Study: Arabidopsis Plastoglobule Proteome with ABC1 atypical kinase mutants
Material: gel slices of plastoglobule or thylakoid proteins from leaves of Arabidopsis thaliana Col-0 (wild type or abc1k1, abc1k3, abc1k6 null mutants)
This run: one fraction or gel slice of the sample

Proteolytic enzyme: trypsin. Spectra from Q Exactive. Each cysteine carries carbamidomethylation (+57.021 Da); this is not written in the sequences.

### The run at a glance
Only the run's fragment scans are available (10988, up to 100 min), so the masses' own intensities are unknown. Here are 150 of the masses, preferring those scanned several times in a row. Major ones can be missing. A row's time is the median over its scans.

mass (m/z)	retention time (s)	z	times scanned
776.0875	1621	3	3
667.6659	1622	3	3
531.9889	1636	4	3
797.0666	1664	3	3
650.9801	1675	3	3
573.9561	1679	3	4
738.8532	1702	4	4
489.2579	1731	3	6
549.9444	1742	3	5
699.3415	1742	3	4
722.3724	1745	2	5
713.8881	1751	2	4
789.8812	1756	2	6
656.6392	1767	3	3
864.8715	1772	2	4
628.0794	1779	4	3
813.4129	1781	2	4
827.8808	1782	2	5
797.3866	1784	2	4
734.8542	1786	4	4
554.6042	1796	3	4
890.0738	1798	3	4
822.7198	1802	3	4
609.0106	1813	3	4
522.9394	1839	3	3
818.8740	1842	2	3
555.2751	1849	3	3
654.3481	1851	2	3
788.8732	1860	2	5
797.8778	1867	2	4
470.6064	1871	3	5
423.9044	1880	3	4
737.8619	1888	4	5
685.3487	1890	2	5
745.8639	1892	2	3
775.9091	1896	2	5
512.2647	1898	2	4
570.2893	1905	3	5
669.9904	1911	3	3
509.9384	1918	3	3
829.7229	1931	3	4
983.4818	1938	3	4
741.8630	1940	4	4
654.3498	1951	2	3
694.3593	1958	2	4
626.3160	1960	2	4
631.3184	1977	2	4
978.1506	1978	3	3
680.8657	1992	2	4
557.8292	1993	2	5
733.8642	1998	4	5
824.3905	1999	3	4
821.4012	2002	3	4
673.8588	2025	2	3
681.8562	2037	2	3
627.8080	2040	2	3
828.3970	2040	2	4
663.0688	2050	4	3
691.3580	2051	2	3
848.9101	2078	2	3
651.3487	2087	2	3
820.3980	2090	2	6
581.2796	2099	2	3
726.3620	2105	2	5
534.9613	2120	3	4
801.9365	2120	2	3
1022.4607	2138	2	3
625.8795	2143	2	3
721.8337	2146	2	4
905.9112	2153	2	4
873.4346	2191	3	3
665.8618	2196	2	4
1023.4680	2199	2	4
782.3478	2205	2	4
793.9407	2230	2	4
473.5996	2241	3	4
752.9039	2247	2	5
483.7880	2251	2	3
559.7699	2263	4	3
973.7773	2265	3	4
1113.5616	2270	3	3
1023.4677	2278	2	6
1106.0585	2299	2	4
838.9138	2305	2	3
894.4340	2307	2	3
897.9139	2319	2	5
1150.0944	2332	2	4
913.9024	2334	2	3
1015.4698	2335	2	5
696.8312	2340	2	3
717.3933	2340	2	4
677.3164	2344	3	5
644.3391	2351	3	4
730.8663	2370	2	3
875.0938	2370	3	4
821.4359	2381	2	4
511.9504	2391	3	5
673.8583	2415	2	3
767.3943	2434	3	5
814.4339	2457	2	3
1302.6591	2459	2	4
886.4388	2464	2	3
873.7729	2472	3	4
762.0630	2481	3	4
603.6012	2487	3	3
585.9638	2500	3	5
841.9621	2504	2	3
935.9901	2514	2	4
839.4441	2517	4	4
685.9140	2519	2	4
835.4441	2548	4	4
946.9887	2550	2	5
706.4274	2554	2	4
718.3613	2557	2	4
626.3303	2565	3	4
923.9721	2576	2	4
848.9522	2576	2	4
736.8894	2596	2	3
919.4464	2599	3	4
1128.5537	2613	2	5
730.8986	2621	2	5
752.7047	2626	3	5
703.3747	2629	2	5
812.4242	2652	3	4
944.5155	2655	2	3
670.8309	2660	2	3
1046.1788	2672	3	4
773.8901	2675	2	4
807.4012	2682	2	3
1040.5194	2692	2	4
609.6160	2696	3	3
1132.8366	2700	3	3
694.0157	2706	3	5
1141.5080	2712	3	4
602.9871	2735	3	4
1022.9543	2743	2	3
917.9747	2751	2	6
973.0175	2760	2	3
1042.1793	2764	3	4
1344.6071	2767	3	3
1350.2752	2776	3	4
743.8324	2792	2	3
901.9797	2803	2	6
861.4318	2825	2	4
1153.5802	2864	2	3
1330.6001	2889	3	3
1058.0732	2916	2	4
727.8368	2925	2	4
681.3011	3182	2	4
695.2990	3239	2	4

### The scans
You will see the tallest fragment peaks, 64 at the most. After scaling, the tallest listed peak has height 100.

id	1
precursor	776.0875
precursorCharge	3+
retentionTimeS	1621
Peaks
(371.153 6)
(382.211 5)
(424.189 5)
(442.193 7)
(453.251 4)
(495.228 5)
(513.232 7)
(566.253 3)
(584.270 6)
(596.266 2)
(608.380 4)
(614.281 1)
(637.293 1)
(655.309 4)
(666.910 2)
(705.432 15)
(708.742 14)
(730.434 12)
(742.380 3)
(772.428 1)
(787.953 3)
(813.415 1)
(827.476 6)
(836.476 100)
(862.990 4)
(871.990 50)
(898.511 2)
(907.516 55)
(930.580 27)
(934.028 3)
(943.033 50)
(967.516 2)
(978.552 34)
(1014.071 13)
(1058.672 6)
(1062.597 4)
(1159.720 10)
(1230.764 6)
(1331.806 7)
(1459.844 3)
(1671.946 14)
What each peak is:
608.380 → y6
705.432 → y7
930.580 → y9
1058.672 → y10
1159.720 → y11
1230.764 → y12
1331.806 → y13
730.434 → y15++
787.953 → y16++
1671.946 → y17
836.476 → y17++
871.990 → y18++
907.516 → y19++
943.033 → y20++
978.552 → y21++
1014.071 → y22++
1062.597 → y23++
371.153 → b4
442.193 → b5
513.232 → b6
584.270 → b7
655.309 → b8
827.476 → y17-H2O++
862.990 → y18-H2O++
898.511 → y19-H2O++
934.028 → y20-H2O++
566.253 → b7-H2O
637.293 → b8-H2O
382.211 → int. PAAAA
Candidate peptides:
* DSPAAAAAPDGATATKPKPPPIGPK, probability 0.99
Source protein: Photosystem I reaction center subunit IV A, chloroplastic (PSAE1, Q9S831)

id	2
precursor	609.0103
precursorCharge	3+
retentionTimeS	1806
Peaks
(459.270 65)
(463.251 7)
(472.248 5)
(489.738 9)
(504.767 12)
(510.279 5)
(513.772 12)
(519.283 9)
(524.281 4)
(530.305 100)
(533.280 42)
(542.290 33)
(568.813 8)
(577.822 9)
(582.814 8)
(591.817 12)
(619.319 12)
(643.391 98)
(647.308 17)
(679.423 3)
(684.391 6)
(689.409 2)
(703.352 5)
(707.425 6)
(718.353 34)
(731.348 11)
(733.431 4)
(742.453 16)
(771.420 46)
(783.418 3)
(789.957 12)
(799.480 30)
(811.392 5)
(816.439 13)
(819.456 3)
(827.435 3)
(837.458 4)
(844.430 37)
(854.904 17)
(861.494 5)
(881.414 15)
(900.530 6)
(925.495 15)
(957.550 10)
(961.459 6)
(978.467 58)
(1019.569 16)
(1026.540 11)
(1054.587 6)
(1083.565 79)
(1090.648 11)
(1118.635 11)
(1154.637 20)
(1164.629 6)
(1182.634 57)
What each peak is:
459.270 → y5
530.305 → y6
643.391 → y7
742.453 → y8
799.480 → y9
900.530 → y10
957.550 → y11
789.957 → y17++
684.391 → b6
771.420 → b7
925.495 → b9
463.251 → b9++
1026.540 → b10
513.772 → b10++
1083.565 → b11
542.290 → b11++
1182.634 → b12
591.817 → b12++
707.425 → b7-CH4SO
861.494 → b9-CH4SO
504.767 → b10-H2O++
1019.569 → b11-CH4SO
533.280 → b11-H2O++
1118.635 → b12-CH4SO
1164.629 → b12-H2O
582.814 → b12-H2O++
1154.637 → a12
Candidate peptides:
* VM[Oxidation]LRPASPGTGVIAGGAVR, probability 0.99
Source protein: Small ribosomal subunit protein uS5c (rps5, P93014)

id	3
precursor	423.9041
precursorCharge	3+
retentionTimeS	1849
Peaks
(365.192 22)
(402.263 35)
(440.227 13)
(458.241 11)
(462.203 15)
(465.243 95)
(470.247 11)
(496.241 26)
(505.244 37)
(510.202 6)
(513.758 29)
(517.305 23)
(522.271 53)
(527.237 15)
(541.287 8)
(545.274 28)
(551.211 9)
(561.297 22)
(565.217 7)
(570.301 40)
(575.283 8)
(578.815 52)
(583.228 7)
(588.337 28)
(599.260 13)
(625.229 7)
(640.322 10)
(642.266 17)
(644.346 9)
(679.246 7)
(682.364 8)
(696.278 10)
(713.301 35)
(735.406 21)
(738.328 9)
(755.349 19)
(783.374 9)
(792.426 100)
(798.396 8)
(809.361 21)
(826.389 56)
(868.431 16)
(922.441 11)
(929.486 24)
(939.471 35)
What each peak is:
517.305 → y5
588.337 → y6
735.406 → y7
792.426 → y8
929.486 → y9
465.243 → y9++
522.271 → y10++
578.815 → y11++
682.364 → b6
868.431 → b8
939.471 → b9
470.247 → b9++
513.758 → y10-NH3++
570.301 → y11-NH3++
922.441 → b9-NH3
365.192 → int. LNH
Candidate peptides:
* LLNHGFADAIAK, probability 0.99
Source protein: Triose phosphate/phosphate translocator TPT, chloroplastic (TPT, Q9ZSR7)

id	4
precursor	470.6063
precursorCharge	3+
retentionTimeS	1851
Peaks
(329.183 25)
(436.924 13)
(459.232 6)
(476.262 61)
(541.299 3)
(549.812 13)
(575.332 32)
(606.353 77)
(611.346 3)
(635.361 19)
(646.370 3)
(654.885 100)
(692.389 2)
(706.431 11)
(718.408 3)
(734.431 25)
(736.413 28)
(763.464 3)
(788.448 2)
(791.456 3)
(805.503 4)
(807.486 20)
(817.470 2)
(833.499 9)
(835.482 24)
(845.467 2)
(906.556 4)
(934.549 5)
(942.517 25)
What each peak is:
476.262 → y4
575.332 → y5
788.448 → y8
845.467 → y9
942.517 → y10
549.812 → y11++
606.353 → y12++
654.885 → y13++
436.924 → y13+++
736.413 → b8
835.482 → b9
934.549 → b10
459.232 → y4-NH3
541.299 → y11-NH3++
646.370 → y13-NH3++
718.408 → b8-H2O
817.470 → b9-H2O
807.486 → a9
906.556 → a10
Candidate peptides:
* TPLRPGGGVVFGPR, probability 0.99
Source protein: Large ribosomal subunit protein uL4c (RPL4, O50061)

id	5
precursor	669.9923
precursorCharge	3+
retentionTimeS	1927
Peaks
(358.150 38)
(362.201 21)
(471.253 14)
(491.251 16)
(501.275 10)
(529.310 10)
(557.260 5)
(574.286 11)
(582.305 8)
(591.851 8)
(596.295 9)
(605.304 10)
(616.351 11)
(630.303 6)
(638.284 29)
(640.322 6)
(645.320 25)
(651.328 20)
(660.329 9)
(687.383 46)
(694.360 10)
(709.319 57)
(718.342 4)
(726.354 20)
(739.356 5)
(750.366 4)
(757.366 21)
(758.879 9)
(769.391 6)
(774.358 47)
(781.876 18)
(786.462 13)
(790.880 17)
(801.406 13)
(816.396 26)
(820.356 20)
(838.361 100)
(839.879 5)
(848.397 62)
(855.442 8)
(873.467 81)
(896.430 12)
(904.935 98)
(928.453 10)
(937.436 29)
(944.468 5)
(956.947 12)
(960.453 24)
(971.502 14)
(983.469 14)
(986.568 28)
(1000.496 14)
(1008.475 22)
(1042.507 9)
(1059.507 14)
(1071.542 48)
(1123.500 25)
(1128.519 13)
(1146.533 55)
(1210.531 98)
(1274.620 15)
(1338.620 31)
What each peak is:
362.201 → y3
491.251 → y4
638.284 → y5
709.319 → y6
838.361 → y7
937.436 → y8
1008.475 → y9
1123.500 → y10
1210.531 → y11
1338.620 → y12
726.354 → y13++
790.880 → y14++
848.397 → y15++
904.935 → y16++
557.260 → b5
1000.496 → b9
1071.542 → b10
574.286 → y5-CH4SO
645.320 → y6-CH4SO
820.356 → y7-H2O
944.468 → y9-CH4SO
1059.507 → y10-CH4SO
1146.533 → y11-CH4SO
1274.620 → y12-CH4SO
694.360 → y13-CH4SO++
758.879 → y14-CH4SO++
781.876 → y14-H2O++
816.396 → y15-CH4SO++
839.879 → y15-NH3++
896.430 → y16-NH3++
960.453 → y17-NH3++
983.469 → b9-NH3
750.366 → b14-H2O++
Candidate peptides:
* AQLDELKSDAVEAM[Oxidation]ESQK, probability 0.99
Source protein: Probable ATP synthase 24 kDa subunit, mitochondrial (At2g21870, Q9SJ12)

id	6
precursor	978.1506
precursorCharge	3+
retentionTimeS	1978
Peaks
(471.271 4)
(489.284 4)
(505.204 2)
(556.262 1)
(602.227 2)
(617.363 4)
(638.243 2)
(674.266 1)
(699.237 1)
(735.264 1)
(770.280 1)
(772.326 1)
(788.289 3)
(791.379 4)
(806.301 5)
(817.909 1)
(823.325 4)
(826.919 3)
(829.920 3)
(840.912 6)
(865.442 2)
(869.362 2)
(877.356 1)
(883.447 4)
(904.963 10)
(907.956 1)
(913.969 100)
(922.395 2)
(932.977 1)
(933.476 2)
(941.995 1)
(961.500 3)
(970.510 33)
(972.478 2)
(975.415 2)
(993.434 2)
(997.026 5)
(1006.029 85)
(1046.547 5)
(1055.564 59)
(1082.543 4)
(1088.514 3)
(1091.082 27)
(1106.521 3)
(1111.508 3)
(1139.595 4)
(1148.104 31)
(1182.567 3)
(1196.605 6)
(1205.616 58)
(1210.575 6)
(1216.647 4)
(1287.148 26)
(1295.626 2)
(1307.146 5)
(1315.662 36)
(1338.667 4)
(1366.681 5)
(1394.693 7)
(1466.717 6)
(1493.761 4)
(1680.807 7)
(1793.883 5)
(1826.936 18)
What each peak is:
617.363 → y5
1216.647 → y10
829.920 → y15++
865.442 → y16++
1826.936 → y17
913.969 → y17++
970.510 → y18++
1006.029 → y19++
1055.564 → y20++
1091.082 → y21++
1148.104 → y22++
1205.616 → y23++
1287.148 → y24++
1315.662 → y25++
638.243 → b7
823.325 → b9
922.395 → b10
993.434 → b11
1106.521 → b12
471.271 → y8-NH3++
904.963 → y17-H2O++
961.500 → y18-H2O++
997.026 → y19-H2O++
1139.595 → y22-NH3++
1196.605 → y23-H2O++
1307.146 → y25-NH3++
505.204 → b6-H2O
735.264 → b8-NH3
806.301 → b9-NH3
975.415 → b11-H2O
1088.514 → b12-H2O
972.478 → prec-NH3+++
1466.717 → prec++
Candidate peptides:
* GGSTGYDNAVALPAGGRGDEEELVKENVK, probability 0.90
Source protein: Oxygen-evolving enhancer protein 1-1, chloroplastic (PSBO1, P23321)

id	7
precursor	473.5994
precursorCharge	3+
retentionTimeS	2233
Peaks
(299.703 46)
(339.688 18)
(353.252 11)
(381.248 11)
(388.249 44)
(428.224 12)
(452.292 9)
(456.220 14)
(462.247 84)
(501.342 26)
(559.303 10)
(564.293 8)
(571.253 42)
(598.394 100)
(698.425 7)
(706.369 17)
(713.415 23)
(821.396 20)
What each peak is:
388.249 → y4
501.342 → y5
598.394 → y6
299.703 → y6++
713.415 → y7
462.247 → b5
559.303 → b6
706.369 → b7
821.396 → b8
381.248 → int. PLGL
452.292 → int. PLGLA
571.253 → int. PGGPFD
Candidate peptides:
* LHPGGPFDPLGLAK, probability 0.90
Source protein: Chlorophyll a-b binding protein CP26, chloroplastic (LHCB5, Q9XF89)

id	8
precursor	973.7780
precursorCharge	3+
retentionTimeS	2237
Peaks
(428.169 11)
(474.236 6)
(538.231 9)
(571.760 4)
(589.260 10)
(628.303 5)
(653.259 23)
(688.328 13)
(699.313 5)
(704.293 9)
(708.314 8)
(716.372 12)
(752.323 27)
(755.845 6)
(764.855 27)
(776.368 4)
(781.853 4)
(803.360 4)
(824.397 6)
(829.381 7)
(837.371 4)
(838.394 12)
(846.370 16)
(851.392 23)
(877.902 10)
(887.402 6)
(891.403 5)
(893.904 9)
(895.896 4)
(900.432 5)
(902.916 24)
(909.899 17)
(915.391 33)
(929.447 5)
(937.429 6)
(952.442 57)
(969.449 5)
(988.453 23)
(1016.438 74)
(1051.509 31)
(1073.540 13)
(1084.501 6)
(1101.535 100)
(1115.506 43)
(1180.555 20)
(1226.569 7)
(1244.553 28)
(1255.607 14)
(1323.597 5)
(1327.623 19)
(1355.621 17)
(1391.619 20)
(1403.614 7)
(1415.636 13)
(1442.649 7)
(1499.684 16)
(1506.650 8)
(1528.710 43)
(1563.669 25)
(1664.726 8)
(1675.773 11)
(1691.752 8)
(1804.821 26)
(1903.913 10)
What each peak is:
538.231 → y4
653.259 → y5
752.323 → y6
915.391 → y7
1016.438 → y8
1115.506 → y9
1244.553 → y10
1391.619 → y11
1506.650 → y12
1563.669 → y13
1664.726 → y14
909.899 → y16++
1403.614 → y25++
716.372 → b6
1101.535 → b10
1255.607 → b12
628.303 → b12++
1528.710 → b15
764.855 → b15++
1675.773 → b16
838.394 → b16++
1804.821 → b17
902.916 → b17++
952.442 → b18++
1084.501 → b20++
589.260 → y5-CH4SO
688.328 → y6-CH4SO
851.392 → y7-CH4SO
1051.509 → y9-CH4SO
1180.555 → y10-CH4SO
1327.623 → y11-CH4SO
1442.649 → y12-CH4SO
877.902 → y16-CH4SO++
755.845 → b15-H2O++
829.381 → b16-H2O++
893.904 → b17-H2O++
1073.540 → a10
Candidate peptides:
* LPDSFRPSSNPGTGDFEVTYVDDTM[Oxidation]R, probability 0.99
Source protein: Plastid-lipid-associated protein 6, chloroplastic (PAP6, Q9LW57)

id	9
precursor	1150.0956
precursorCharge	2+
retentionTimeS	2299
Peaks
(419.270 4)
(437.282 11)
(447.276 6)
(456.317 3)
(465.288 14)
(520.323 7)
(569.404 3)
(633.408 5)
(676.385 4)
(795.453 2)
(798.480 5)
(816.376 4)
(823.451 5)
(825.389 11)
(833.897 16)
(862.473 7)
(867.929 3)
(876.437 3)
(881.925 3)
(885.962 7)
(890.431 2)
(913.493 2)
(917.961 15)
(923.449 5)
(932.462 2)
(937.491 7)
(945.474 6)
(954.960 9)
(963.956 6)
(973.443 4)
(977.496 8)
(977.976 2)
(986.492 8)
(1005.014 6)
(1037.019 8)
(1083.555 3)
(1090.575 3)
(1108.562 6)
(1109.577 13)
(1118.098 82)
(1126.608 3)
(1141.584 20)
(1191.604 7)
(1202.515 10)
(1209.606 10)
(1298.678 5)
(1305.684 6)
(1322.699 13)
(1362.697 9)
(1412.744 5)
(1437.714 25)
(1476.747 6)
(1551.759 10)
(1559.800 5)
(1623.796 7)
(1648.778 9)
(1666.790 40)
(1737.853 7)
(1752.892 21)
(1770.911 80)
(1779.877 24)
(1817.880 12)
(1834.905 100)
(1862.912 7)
What each peak is:
520.323 → y4
633.408 → y5
862.473 → y7
977.496 → y8
1090.575 → y9
1305.684 → y11
1362.697 → y12
1476.747 → y13
1623.796 → y14
1737.853 → y15
1834.905 → y16
917.961 → y16++
986.492 → y17++
1037.019 → y18++
465.288 → b4
676.385 → b6
823.451 → b7
937.491 → b8
1108.562 → b10
1209.606 → b11
1322.699 → b12
1437.714 → b13
1551.759 → b14
1666.790 → b15
833.897 → b15++
1779.877 → b16
890.431 → b16++
963.956 → b17++
456.317 → y4-CH4SO
569.404 → y5-CH4SO
798.480 → y7-CH4SO
1412.744 → y13-CH4SO
1770.911 → y16-CH4SO
1817.880 → y16-NH3
885.962 → y16-CH4SO++
977.976 → y17-NH3++
1005.014 → y18-CH4SO++
447.276 → b4-H2O
1191.604 → b11-H2O
1648.778 → b15-H2O
825.389 → b15-NH3++
881.925 → b16-NH3++
1862.912 → b17-CH4SO
954.960 → b17-H2O++
795.453 → a7
1118.098 → prec-CH4SO++
1141.584 → prec-NH3++
Candidate peptides:
* IITHPNFNGNTLDNDIM[Oxidation]LIK, probability 0.99
Source protein: Trypsin (P00761, Sus scrofa), a common contaminant

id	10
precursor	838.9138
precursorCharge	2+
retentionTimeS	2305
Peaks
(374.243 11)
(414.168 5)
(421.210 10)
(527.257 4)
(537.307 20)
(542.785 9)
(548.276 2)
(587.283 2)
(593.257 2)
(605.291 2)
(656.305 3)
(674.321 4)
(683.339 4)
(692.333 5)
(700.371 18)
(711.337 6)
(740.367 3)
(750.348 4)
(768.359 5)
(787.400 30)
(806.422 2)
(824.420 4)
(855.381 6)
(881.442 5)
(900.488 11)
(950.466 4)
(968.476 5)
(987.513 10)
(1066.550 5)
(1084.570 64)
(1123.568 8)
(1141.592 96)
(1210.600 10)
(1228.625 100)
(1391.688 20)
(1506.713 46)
What each peak is:
374.243 → y3
537.307 → y4
700.371 → y5
787.400 → y6
900.488 → y7
987.513 → y8
1084.570 → y9
542.785 → y9++
1141.592 → y10
1228.625 → y11
1391.688 → y12
1506.713 → y13
593.257 → b6
683.339 → y5-NH3
1066.550 → y9-H2O
1123.568 → y10-H2O
1210.600 → y11-H2O
414.168 → int. SYY
548.276 → int. PSLSY
711.337 → int. PSLSYY
Candidate peptides:
* AVDYSGPSLSYYINK, probability 0.99
Source protein: Protein MAINTENANCE OF PSII UNDER HIGH LIGHT 1 (MPH1, Q9FL44)

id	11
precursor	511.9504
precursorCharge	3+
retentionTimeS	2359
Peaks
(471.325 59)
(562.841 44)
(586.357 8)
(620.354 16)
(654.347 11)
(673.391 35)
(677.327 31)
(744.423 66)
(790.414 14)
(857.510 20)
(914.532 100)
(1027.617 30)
What each peak is:
471.325 → y4
586.357 → y5
673.391 → y6
744.423 → y7
857.510 → y8
914.532 → y9
1027.617 → y10
562.841 → y11++
620.354 → y12++
677.327 → b6
790.414 → b7
Candidate peptides:
* FFDPLGLASDPVKK, probability 0.99
Source protein: Chlorophyll a-b binding protein CP29.2, chloroplastic (LHCB4.2, Q9XF88)

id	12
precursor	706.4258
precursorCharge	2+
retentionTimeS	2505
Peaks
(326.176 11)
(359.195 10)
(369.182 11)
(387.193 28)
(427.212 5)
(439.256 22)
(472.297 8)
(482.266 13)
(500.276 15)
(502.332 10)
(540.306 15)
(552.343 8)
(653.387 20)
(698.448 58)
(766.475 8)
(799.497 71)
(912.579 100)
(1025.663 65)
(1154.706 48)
What each peak is:
502.332 → y4
698.448 → y6
799.497 → y7
912.579 → y8
1025.663 → y9
1154.706 → y10
387.193 → b4
500.276 → b5
369.182 → b4-H2O
482.266 → b5-H2O
359.195 → a4
439.256 → int. PVEL
552.343 → int. PVELI
Candidate peptides:
* GTVEIITPVELIK, probability 0.99
Source protein: Large ribosomal subunit protein uL10y (RPP0B, Q42112) (or a close relative)

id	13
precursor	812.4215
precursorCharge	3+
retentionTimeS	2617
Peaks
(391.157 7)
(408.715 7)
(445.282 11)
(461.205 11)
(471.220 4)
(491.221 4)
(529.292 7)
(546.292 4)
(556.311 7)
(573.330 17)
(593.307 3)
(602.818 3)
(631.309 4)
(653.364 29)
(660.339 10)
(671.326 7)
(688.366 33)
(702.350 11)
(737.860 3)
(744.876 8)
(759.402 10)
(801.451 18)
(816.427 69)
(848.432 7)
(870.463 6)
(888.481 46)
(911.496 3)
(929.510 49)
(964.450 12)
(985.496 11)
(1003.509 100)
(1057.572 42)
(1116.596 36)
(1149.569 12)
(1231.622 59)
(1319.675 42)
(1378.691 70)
What each peak is:
445.282 → y4
688.366 → y6
801.451 → y7
888.481 → y8
1003.509 → y9
1116.596 → y10
1231.622 → y11
1378.691 → y12
653.364 → b7
816.427 → b8
408.715 → b8++
929.510 → b9
1057.572 → b10
529.292 → b10++
602.818 → b11++
1319.675 → b12
660.339 → b12++
556.311 → y5-NH3
870.463 → y8-H2O
985.496 → y9-H2O
744.876 → y13-H2O++
911.496 → b9-H2O
461.205 → int. PAEY
471.220 → int. LDQN
702.350 → int. PAEYLQ
Candidate peptides:
* GLGKPAEYLQFDLDSLDQNLAK, probability 0.50
* GLGKPAEYLQFDIDSLDQNLAK, probability 0.50
Leucine and isoleucine cannot be told apart here.
Source protein: Chlorophyll a-b binding protein CP29.1, chloroplastic (LHCB4.1, Q07473) (or a close relative)

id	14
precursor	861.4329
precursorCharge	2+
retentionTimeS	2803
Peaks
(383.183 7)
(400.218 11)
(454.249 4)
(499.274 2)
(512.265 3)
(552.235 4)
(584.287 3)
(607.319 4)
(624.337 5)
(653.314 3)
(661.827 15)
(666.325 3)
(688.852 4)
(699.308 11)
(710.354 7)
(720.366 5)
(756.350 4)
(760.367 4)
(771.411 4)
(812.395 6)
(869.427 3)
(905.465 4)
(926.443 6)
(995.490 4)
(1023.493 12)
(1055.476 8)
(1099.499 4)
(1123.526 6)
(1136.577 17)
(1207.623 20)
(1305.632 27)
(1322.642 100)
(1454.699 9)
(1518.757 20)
What each peak is:
400.218 → y4
1454.699 → y13
624.337 → b6
771.411 → b7
1023.493 → b9
1136.577 → b10
1207.623 → b11
1322.642 → b12
661.827 → b12++
710.354 → b13++
1518.757 → b14
607.319 → b6-NH3
1305.632 → b12-NH3
653.314 → b12-NH3++
Candidate peptides:
* GPIENLFDHIADPVAN, probability 0.50
* GPIENLFDHLADPVAN, probability 0.50
Leucine and isoleucine cannot be told apart here.
Source protein: Chlorophyll a-b binding protein 2.2, chloroplastic (LHCB2.2, Q9S7J7) (or a close relative)

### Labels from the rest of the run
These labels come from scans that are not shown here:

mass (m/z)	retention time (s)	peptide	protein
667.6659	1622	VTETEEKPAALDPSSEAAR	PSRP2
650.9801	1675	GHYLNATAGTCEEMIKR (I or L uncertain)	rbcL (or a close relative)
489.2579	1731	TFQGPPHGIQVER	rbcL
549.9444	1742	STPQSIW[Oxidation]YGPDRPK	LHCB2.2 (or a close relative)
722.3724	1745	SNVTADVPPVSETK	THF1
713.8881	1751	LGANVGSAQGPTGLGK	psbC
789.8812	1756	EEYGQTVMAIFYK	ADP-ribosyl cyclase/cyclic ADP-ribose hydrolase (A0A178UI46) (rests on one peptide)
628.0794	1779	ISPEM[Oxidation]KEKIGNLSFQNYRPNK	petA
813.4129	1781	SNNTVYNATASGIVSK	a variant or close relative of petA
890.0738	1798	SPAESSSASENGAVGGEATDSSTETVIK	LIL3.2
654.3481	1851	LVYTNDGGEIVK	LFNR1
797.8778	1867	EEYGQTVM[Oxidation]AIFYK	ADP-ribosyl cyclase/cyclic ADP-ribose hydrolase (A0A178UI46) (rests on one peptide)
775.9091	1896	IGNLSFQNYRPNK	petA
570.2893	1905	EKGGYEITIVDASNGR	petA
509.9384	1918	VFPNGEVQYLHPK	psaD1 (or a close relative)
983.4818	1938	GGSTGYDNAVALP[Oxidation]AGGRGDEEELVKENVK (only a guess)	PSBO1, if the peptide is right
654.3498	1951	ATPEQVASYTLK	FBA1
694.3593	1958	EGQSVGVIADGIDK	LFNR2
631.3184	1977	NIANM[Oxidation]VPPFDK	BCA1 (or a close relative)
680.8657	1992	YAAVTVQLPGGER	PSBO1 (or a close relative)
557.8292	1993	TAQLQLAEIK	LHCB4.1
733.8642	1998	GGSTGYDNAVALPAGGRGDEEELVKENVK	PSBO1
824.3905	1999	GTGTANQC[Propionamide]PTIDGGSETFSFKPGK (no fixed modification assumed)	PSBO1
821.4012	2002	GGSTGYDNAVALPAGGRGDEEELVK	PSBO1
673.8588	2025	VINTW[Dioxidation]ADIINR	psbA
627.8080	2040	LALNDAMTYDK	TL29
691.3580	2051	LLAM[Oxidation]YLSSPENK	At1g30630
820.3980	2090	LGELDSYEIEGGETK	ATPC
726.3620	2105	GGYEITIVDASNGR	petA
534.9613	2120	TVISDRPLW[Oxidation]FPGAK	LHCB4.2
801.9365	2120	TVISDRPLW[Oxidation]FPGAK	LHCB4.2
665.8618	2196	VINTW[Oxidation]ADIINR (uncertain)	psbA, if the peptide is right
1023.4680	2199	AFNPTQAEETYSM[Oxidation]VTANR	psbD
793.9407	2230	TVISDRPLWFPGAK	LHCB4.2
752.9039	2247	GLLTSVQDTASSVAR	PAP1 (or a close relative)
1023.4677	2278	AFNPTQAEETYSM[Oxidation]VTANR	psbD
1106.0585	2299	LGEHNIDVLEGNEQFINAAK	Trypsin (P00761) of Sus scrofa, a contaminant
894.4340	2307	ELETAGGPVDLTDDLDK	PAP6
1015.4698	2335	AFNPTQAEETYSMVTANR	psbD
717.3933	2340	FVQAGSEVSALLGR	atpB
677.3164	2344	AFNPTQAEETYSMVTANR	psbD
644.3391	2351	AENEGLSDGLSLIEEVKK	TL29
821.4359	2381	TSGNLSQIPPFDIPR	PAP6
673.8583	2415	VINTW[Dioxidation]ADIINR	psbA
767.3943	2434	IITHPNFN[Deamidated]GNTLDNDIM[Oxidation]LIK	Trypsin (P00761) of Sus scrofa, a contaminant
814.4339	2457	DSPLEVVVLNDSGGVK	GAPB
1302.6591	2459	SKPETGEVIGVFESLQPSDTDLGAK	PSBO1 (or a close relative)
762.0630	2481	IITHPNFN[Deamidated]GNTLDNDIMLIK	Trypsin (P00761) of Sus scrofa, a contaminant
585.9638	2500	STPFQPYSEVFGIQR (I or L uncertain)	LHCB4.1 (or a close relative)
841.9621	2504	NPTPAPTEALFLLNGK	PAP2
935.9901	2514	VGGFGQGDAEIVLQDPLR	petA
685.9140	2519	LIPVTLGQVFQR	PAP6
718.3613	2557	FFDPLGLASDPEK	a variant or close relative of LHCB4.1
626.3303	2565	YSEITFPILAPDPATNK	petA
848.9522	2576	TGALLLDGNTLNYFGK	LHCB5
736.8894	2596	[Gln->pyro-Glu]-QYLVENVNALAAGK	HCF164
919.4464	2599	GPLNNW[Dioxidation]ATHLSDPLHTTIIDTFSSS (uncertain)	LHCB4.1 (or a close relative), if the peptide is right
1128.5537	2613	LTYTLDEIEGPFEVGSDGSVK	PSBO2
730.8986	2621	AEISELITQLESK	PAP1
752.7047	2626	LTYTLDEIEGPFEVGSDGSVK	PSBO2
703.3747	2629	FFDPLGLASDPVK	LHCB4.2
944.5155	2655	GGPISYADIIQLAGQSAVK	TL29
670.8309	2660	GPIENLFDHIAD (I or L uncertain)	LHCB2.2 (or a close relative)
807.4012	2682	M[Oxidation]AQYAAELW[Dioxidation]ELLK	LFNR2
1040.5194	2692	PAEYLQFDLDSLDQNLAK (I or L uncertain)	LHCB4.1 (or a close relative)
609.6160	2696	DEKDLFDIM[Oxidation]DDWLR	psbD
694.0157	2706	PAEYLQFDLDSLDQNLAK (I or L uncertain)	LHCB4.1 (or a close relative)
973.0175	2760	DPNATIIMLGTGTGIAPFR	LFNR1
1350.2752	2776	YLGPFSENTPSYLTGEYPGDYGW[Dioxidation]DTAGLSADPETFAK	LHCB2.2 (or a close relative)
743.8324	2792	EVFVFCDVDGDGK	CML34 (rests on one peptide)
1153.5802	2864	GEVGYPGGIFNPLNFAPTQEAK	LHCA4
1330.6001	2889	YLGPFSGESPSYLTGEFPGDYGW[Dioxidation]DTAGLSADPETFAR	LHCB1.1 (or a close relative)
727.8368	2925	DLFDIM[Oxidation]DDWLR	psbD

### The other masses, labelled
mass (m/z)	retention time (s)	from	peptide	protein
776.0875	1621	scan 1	DSPAAAAAPDGATATKPKPPPIGPK	PSAE1
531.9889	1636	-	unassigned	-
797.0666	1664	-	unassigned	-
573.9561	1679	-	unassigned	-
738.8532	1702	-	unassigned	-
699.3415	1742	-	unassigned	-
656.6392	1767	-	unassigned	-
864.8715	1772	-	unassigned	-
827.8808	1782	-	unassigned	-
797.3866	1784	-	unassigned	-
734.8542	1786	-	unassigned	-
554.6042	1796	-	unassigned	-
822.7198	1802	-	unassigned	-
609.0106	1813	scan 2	VM[Oxidation]LRPASPGTGVIAGGAVR	rps5
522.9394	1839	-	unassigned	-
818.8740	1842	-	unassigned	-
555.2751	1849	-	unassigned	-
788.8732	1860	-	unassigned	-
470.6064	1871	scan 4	TPLRPGGGVVFGPR	RPL4
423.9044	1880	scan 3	LLNHGFADAIAK	TPT
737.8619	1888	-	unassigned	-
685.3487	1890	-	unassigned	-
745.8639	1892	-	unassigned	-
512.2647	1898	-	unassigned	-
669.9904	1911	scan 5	AQLDELKSDAVEAM[Oxidation]ESQK	At2g21870
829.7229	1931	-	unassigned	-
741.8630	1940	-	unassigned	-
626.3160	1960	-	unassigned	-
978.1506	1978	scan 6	GGSTGYDNAVALPAGGRGDEEELVKENVK	PSBO1
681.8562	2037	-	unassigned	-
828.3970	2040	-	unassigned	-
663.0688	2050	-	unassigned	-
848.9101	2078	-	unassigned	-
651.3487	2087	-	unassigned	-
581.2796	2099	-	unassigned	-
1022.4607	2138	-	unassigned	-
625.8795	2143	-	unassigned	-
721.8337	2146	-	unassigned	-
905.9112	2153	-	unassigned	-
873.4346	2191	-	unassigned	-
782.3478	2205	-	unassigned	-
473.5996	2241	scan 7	LHPGGPFDPLGLAK	LHCB5
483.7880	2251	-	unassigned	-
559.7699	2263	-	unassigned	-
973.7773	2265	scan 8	LPDSFRPSSNPGTGDFEVTYVDDTM[Oxidation]R	PAP6
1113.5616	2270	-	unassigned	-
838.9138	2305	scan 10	AVDYSGPSLSYYINK	MPH1
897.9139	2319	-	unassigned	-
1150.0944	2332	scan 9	IITHPNFNGNTLDNDIM[Oxidation]LIK	Trypsin (P00761) of Sus scrofa, a contaminant
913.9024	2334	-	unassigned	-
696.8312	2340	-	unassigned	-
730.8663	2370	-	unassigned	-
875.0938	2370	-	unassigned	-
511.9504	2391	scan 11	FFDPLGLASDPVKK	LHCB4.2
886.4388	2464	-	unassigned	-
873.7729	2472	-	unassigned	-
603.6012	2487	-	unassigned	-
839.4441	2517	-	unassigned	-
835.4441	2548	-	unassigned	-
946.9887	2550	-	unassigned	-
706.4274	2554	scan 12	GTVEIITPVELIK	RPP0B (or a close relative)
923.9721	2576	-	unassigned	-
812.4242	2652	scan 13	GLGKPAEYLQFDLDSLDQNLAK (I or L uncertain)	LHCB4.1 (or a close relative)
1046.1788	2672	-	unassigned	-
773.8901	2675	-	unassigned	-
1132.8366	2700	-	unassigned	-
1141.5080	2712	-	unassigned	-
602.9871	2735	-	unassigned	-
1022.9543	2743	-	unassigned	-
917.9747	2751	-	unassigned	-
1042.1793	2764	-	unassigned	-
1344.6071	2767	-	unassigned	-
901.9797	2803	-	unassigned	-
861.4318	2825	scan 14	GPIENLFDHIADPVAN (I or L uncertain)	LHCB2.2 (or a close relative)
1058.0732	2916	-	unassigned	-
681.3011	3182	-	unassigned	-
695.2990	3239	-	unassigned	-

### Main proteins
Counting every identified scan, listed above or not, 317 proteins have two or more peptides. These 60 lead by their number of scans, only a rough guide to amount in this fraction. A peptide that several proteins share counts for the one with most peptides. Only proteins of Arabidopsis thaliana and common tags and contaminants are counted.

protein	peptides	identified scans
Oxygen-evolving enhancer protein 1-1, chloroplastic (PSBO1, P23321)	68	296
Trypsin (P00761, Sus scrofa), a common contaminant	16	284
Cytochrome f (petA, P56771)	43	257
Photosystem II D2 protein (psbD, P56761)	21	174
Photosystem II protein D1 (psbA, P83755)	14	155
Chlorophyll a-b binding protein CP29.1, chloroplastic (LHCB4.1, Q07473)	23	147
Ferredoxin--NADP reductase, leaf isozyme 2, chloroplastic (LFNR2, Q8W493)	20	69
Ferredoxin--NADP reductase, leaf isozyme 1, chloroplastic (LFNR1, Q9FKW6)	22	54
Thylakoid lumenal 29 kDa protein, chloroplastic (TL29, P82281)	15	54
Oxygen-evolving enhancer protein 1-2, chloroplastic (PSBO2, Q9S841)	16	53
Chlorophyll a-b binding protein CP29.2, chloroplastic (LHCB4.2, Q9XF88)	8	51
Plastid-lipid-associated protein 6, chloroplastic (PAP6, Q9LW57)	14	49
Probable plastid-lipid-associated protein 1, chloroplastic (PAP1, O81439)	17	48
Chlorophyll a-b binding protein CP26, chloroplastic (LHCB5, Q9XF89)	14	45
Chlorophyll a-b binding protein 2.2, chloroplastic (LHCB2.2, Q9S7J7)	14	42
ATP synthase subunit beta, chloroplastic (atpB, P19366)	16	38
Probable plastid-lipid-associated protein 2, chloroplastic (PAP2, O49629)	12	32
Ribulose bisphosphate carboxylase large chain (rbcL, O03042)	16	31
Chlorophyll a-b binding protein 2, chloroplastic (LHCB1.1, P0CJ48)	18	30
Beta carbonic anhydrase 1, chloroplastic (BCA1, P27140)	12	27
ADP,ATP carrier protein 1, mitochondrial (AAC1, P31167)	10	26
NAD(P)H-quinone oxidoreductase subunit S, chloroplastic (ndhS, Q9T0A4)	9	24
Large ribosomal subunit protein uL1c (RPL1, Q9LY66)	13	23
Uncharacterized protein At2g37660, chloroplastic (At2g37660, O80934)	12	23
Calcium sensing receptor, chloroplastic (CAS, Q9FN48)	9	22
PGR5-like protein 1A, chloroplastic (PGRL1A, Q8H112)	10	21
Photosystem II CP47 reaction center protein (psbB, P56777)	9	21
Phosphoglycolate phosphatase 1B, chloroplastic (PGLP1B, P0DKC4)	12	20
Light-harvesting complex-like protein 3 isotype 2, chloroplastic (LIL3.2, Q6NKS4)	9	20
Probable ATP synthase 24 kDa subunit, mitochondrial (At2g21870, Q9SJ12)	9	20
Thiamine thiazole synthase, chloroplastic (THI1, Q38814)	9	20
Magnesium protoporphyrin IX methyltransferase, chloroplastic (CHLM, Q9SW18)	6	19
Soluble inorganic pyrophosphatase 6, chloroplastic (PPA6, Q9LXC9)	9	18
Photosystem II CP43 reaction center protein (psbC, P56778)	9	18
Ribulose bisphosphate carboxylase/oxygenase activase, chloroplastic (RCA, P10896)	11	17
L-ascorbate peroxidase S, chloroplastic/mitochondrial (APXS, Q42592)	10	17
Protein THYLAKOID FORMATION 1, chloroplastic (THF1, Q9SKT0)	10	17
ATP synthase subunit alpha, chloroplastic (atpA, P56757)	8	16
Mitochondrial outer membrane protein porin 3 (VDAC3, Q9SMX3)	8	16
Large ribosomal subunit protein uL4c (RPL4, O50061)	7	16
Probable plastid-lipid-associated protein 13, chloroplastic (PAP13, Q8S9M1)	9	15
Phosphoribulokinase, chloroplastic (At1g32060, P25697)	9	15
Malate dehydrogenase 2, peroxisomal (PMDH2, Q9ZP05)	8	14
Mitochondrial dicarboxylate/tricarboxylate transporter DTC (DTC, Q9C5M0)	7	14
Prohibitin-2, mitochondrial (PHB2, Q9ZNT7)	6	14
Prohibitin-3, mitochondrial (PHB3, O04331)	10	13
Putative DNA-binding protein At1g48610 (At1g48610, Q94AD1)	9	13
Nuclear protein (At1g16080, A0A178WL48)	8	13
L-ascorbate peroxidase 3 (APX3, Q42564)	7	13
Cytochrome c1 1, heme protein, mitochondrial (CYC1-1, Q9LK29)	7	13
Triose phosphate/phosphate translocator TPT, chloroplastic (TPT, Q9ZSR7)	2	13
Large ribosomal subunit protein uL5c (RPL5, O04603)	8	12
Chloroplast processing peptidase (PLSP1, Q8H0W1)	7	12
Heme-binding-like protein At3g10130, chloroplastic (At3g10130, Q9SR77)	7	12
Membrane-associated protein VIPP1, chloroplastic (VIPP1, O80796)	6	12
Phosphoglycerate kinase 1, chloroplastic (PGK1, Q9LD57)	9	11
Ycf3-interacting protein 1, chloroplastic (Y3IP1, Q9LU01)	8	11
Protein MET1, chloroplastic (MET1, Q94BS2)	8	11
Tryptophan synthase alpha chain, chloroplastic (TSA1, Q42529)	8	11
Lipoxygenase 2, chloroplastic (LOX2, P38418)	7	11